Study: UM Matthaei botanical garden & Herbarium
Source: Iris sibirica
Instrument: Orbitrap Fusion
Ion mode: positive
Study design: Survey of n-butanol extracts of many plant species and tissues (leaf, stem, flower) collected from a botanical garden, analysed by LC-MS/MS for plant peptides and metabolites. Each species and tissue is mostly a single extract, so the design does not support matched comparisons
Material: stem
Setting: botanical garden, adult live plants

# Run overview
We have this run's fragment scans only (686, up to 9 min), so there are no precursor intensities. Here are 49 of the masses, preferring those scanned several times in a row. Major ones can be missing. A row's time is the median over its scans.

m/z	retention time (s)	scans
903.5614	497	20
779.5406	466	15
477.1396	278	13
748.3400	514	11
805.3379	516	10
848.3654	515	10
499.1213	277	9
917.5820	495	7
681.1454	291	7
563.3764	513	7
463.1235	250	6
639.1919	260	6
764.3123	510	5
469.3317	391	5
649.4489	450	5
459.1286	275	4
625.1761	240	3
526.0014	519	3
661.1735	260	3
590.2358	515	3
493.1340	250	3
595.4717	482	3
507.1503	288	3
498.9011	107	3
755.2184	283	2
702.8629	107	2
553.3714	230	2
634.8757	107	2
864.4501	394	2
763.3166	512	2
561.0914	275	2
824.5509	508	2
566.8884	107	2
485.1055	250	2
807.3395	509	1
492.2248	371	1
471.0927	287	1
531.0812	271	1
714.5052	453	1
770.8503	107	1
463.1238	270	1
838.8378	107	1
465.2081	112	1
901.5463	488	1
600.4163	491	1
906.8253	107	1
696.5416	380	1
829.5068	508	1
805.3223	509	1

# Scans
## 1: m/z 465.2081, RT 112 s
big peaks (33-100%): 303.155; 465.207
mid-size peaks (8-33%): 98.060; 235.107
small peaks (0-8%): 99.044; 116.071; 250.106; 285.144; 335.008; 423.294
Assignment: Tentatively COC1=C(NC(CCC(N)=O)COC2OC(CO)C(O)C(O)C2O)CC(O)(CO)CC1=O or a related isomer (C19H32N2O11, [M+H]+). (p = 0.51).
Fragment ions: 465.207 C19H33N2O11+ precursor; 303.155 C13H23N2O6+; 285.144 C13H21N2O5+; 235.107 C12H15N2O3+; 116.071 C5H10NO2+; 98.060 C5H8NO+
Ranked candidates for C19H32N2O11 [M+H]+: 0.38 COC1=C(NC(CCC(N)=O)COC2OC(CO)C(O)C(O)C2O)CC(O)(CO)CC1=O; 0.18 COC1=C(NC(CCC(N)=O)COC2C(CO)OC(O)C(O)C2O)CC(O)(CO)CC1=O; 0.03 COC1=C(NC(CO)CCC(N)=O)CC(CO)(OC2C(CO)OC(O)C(O)C2O)CC1=O; 0.41 other

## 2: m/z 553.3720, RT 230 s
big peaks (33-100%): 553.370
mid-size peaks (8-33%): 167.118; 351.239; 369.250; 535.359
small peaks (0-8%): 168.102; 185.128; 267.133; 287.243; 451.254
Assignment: Likely formula C27H48N6O6 ([M+H]+, ion C27H49N6O6+). (p = 0.88).
Fragment ions: 553.370 C27H49N6O6+ precursor; 535.359 C27H47N6O5+; 451.254 C22H35N4O6+; 369.250 C18H33N4O4+; 351.239 C18H31N4O3+; 287.243 C14H31N4O2+; 185.128 C9H17N2O2+; 168.102 C9H14NO2+; 167.118 C9H15N2O+
Ranked candidates: 0.16 O=C1CCC(=O)NCCCCCNC(=O)CCC(=O)NCCCCCNC(=O)CCC(=O)NCCCCCN1 as [M+H]+ (in silico); 0.05 NCCCCCNC(=O)CCC(=O)NCCCCCNC(=O)CCC(=O)NCCCCCNC(=O)CCC(=O)O as [M+H-H2O]+; 0.79 other

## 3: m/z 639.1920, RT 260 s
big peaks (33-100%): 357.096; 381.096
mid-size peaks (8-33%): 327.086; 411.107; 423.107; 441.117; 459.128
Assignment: Likely formula C29H34O16 ([M+H]+, ion C29H35O16+). (p = 0.99). Class: Flavonoids.
Fragment ions: 459.128 C23H23O10+; 441.117 C23H21O9+; 411.107 C22H19O8+; 381.096 C21H17O7+; 357.096 C19H17O7+; 327.086 C18H15O6+

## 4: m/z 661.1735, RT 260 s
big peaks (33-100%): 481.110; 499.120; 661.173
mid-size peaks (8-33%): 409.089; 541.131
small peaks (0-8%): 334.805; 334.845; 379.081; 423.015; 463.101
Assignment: Elutes with scan 3, and the two masses fit one molecule, C29H34O16, as [M+H]+ there and [M+Na]+ here. So this ion is probably C29H34NaO16+.
Fragment ions: 661.173 C29H34NaO16+ precursor; 541.131 C25H26NaO12+; 499.120 C23H24NaO11+; 481.110 C23H22NaO10+; 463.101 C23H20NaO9+; 409.089 C20H18NaO8+; 379.081 C21H15O7+

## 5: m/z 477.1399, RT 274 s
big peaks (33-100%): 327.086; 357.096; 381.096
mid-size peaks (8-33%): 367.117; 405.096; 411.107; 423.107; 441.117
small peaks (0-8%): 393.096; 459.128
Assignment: Likely formula C23H24O11 ([M+H]+, ion C23H25O11+). (p = 1.00). Class: Flavonoids.
Fragment ions: 459.128 C23H23O10+; 441.117 C23H21O9+; 423.107 C23H19O8+; 411.107 C22H19O8+; 405.096 C23H17O7+; 393.096 C22H17O7+; 381.096 C21H17O7+; 367.117 C21H19O6+; 357.096 C19H17O7+; 327.086 C18H15O6+

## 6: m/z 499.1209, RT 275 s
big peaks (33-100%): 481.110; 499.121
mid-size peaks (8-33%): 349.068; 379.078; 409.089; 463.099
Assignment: Appears at about the same time as scan 5, and together they fit one molecule, C23H24O11, as [M+H]+ there and [M+Na]+ here. So this ion is probably C23H24NaO11+.
Fragment ions: 499.121 C23H24NaO11+ precursor; 481.110 C23H22NaO10+; 409.089 C20H18NaO8+; 379.078 C19H16NaO7+; 349.068 C18H14NaO6+

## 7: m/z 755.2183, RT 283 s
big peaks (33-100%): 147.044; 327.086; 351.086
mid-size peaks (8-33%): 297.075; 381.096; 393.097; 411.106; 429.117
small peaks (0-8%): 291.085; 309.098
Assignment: Likely formula C37H38O17 ([M+H]+, ion C37H39O17+). (p = 1.00).
Fragment ions: 429.117 C22H21O9+; 411.106 C22H19O8+; 393.097 C22H17O7+; 381.096 C21H17O7+; 351.086 C20H15O6+; 327.086 C18H15O6+; 297.075 C17H13O5+; 291.085 C15H15O6+; 147.044 C9H7O2+
Ranked candidates for C37H38O17 [M+H]+: 0.18 COc1cc2oc(-c3ccc(O)cc3)cc(=O)c2c(O)c1C1OC(CO)C(O)C(O)C1OC1OC(COC(=O)C=Cc2ccc(O)cc2)C(O)C(O)C1O; 0.82 other

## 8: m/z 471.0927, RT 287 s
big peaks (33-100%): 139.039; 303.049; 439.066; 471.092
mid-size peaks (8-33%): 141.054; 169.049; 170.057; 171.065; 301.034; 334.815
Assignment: Likely formula C23H18O11 ([M+H]+, ion C23H19O11+). (p = 0.71).
Fragment ions: 471.092 C23H19O11+ precursor; 439.066 C22H15O10+; 303.049 C15H11O7+; 301.034 C15H9O7+; 171.065 C8H11O4+; 170.057 C8H10O4+•; 169.049 C8H9O4+; 141.054 C7H9O3+; 139.039 C7H7O3+

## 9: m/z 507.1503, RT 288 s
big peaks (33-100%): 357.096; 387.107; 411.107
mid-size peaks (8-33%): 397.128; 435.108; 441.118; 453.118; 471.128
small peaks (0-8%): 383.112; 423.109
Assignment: Likely formula C24H26O12 ([M+H]+, ion C24H27O12+). (p = 0.99).
Fragment ions: 471.128 C24H23O10+; 453.118 C24H21O9+; 441.118 C23H21O9+; 435.108 C24H19O8+; 423.109 C23H19O8+; 411.107 C22H19O8+; 397.128 C22H21O7+; 387.107 C20H19O8+; 383.112 C21H19O7+; 357.096 C19H17O7+

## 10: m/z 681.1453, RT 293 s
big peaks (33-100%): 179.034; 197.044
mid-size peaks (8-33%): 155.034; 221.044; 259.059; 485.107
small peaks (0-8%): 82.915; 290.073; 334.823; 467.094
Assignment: Likely formula C33H28O16 ([M+H]+, ion C33H29O16+). (p = 0.76).
Fragment ions: 485.107 C24H21O11+; 259.059 C14H11O5+; 221.044 C11H9O5+; 197.044 C9H9O5+; 179.034 C9H7O4+; 155.034 C7H7O4+

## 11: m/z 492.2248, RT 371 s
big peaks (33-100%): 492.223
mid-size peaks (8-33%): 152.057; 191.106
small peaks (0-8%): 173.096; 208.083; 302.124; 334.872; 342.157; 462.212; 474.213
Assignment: Likely formula C26H29N5O5 ([M+H]+, ion C26H30N5O5+). (p = 0.83). Class: Imidazopyrimidines.
Fragment ions: 492.223 C26H30N5O5+ precursor; 474.213 C26H28N5O4+; 462.212 C25H28N5O4+; 342.157 C17H20N5O3+; 302.124 C14H16N5O3+; 208.083 C8H10N5O2+; 191.106 C12H15O2+; 173.096 C12H13O+; 152.057 C5H6N5O+

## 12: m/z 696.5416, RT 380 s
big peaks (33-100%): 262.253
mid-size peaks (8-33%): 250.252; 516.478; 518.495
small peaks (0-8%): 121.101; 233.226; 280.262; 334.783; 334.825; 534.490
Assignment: Likely formula C40H73NO8 ([M+H]+, ion C40H74NO8+). (p = 0.95). Class: Sphingolipids.
Fragment ions: 518.495 C34H64NO2+; 516.478 C34H62NO2+; 262.253 C18H32N+; 250.252 C17H32N+; 233.226 C17H29+; 121.101 C9H13+

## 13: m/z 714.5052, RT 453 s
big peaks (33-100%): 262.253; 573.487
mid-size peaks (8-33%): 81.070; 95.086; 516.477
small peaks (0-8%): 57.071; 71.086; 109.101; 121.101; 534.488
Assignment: Lipid: PE 34:3 (C39H72NO8P, [M+H]+).
Fragment ions: 573.487 C37H65O4+; 534.488 C34H64NO3+; 516.477 C34H62NO2+; 262.253 C18H32N+; 121.101 C9H13+; 109.101 C8H13+; 95.086 C7H11+; 81.070 C6H9+; 71.086 C5H11+; 57.071 C4H9+

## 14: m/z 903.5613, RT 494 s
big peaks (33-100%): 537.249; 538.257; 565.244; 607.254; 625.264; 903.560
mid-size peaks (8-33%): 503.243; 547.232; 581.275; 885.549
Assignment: Tentatively C=Cc1c(C)c2cc3nc(c4c5nc(cc6[nH]c(cc1[nH]2)c(C)c6CC)C(C)=C5C(=O)OC4(O)C(=O)OC)C(CCC(=O)OCC=C(C)CCCC(C)CCCC(C)CCCC(C)C)C3C or a related isomer (C55H74N4O7, [M+H]+). (p = 0.62). Class: Tetrapyrroles and derivatives.
Fragment ions: 903.560 C55H75N4O7+ precursor; 885.549 C55H73N4O6+; 625.264 C35H37N4O7+; 607.254 C35H35N4O6+; 581.275 C34H37N4O5+; 565.244 C33H33N4O5+; 547.232 C33H31N4O4+; 537.249 C32H33N4O4+

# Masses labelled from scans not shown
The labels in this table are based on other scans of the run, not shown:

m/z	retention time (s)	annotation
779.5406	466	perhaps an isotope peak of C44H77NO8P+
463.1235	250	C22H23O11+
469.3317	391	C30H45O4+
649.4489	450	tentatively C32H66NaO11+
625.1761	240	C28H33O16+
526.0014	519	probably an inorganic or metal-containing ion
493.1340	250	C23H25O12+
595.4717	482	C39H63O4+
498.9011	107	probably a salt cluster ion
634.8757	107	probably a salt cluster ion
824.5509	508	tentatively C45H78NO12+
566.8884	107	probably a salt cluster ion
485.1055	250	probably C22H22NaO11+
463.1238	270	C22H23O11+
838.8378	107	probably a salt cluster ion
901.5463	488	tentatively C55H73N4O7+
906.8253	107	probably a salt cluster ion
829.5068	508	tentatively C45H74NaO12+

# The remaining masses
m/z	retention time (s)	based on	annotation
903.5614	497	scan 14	tentatively C=Cc1c(C)c2cc3nc(c4c5nc(cc6[nH]c(cc1[nH]2)c(C)c6CC)C(C)=C5C(=O)OC4(O)C(=O)OC)C(CCC(=O)OCC=C(C)CCCC(C)CCCC(C)CCCC(C)C)C3C or an isomer, C55H74N4O7 [M+H]+
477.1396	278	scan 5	probably C23H24O11 [M+H]+
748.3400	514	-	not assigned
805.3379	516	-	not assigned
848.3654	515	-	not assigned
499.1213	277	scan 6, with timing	probably [M+Na]+ of the molecule that gives 477.1396 (C23H24O11)
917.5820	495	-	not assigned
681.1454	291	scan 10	probably C33H28O16 [M+H]+
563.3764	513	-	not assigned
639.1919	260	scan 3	probably C29H34O16 [M+H]+
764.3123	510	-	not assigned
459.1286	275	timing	probably [M+H-H2O]+ of the molecule that gives 477.1396 (C23H24O11)
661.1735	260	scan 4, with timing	probably [M+Na]+ of the molecule that gives 639.1919 (C29H34O16)
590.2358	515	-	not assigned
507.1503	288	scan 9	probably C24H26O12 [M+H]+
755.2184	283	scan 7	probably C37H38O17 [M+H]+
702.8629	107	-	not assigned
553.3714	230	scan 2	probably C27H48N6O6 [M+H]+
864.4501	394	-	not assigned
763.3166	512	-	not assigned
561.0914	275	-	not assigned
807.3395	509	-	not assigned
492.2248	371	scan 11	probably C26H29N5O5 [M+H]+
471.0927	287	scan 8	probably C23H18O11 [M+H]+
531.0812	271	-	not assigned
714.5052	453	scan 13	PE 34:3, C39H72NO8P [M+H]+
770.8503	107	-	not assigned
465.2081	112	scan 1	tentatively COC1=C(NC(CCC(N)=O)COC2OC(CO)C(O)C(O)C2O)CC(O)(CO)CC1=O or an isomer, C19H32N2O11 [M+H]+
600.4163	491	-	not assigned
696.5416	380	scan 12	probably C40H73NO8 [M+H]+
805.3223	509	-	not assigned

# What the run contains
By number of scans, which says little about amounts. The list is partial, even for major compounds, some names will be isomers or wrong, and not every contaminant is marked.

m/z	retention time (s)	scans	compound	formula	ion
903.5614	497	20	tentatively C=Cc1c(C)c2cc3nc(c4c5nc(cc6[nH]c(cc1[nH]2)c(C)c6CC)C(C)=C5C(=O)OC4(O)C(=O)OC)C(CCC(=O)OCC=C(C)CCCC(C)CCCC(C)CCCC(C)C)C3C or an isomer	C55H74N4O7	[M+H]+
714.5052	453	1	PE 34:3	C39H72NO8P	[M+H]+
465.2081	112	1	tentatively COC1=C(NC(CCC(N)=O)COC2OC(CO)C(O)C(O)C2O)CC(O)(CO)CC1=O or an isomer	C19H32N2O11	[M+H]+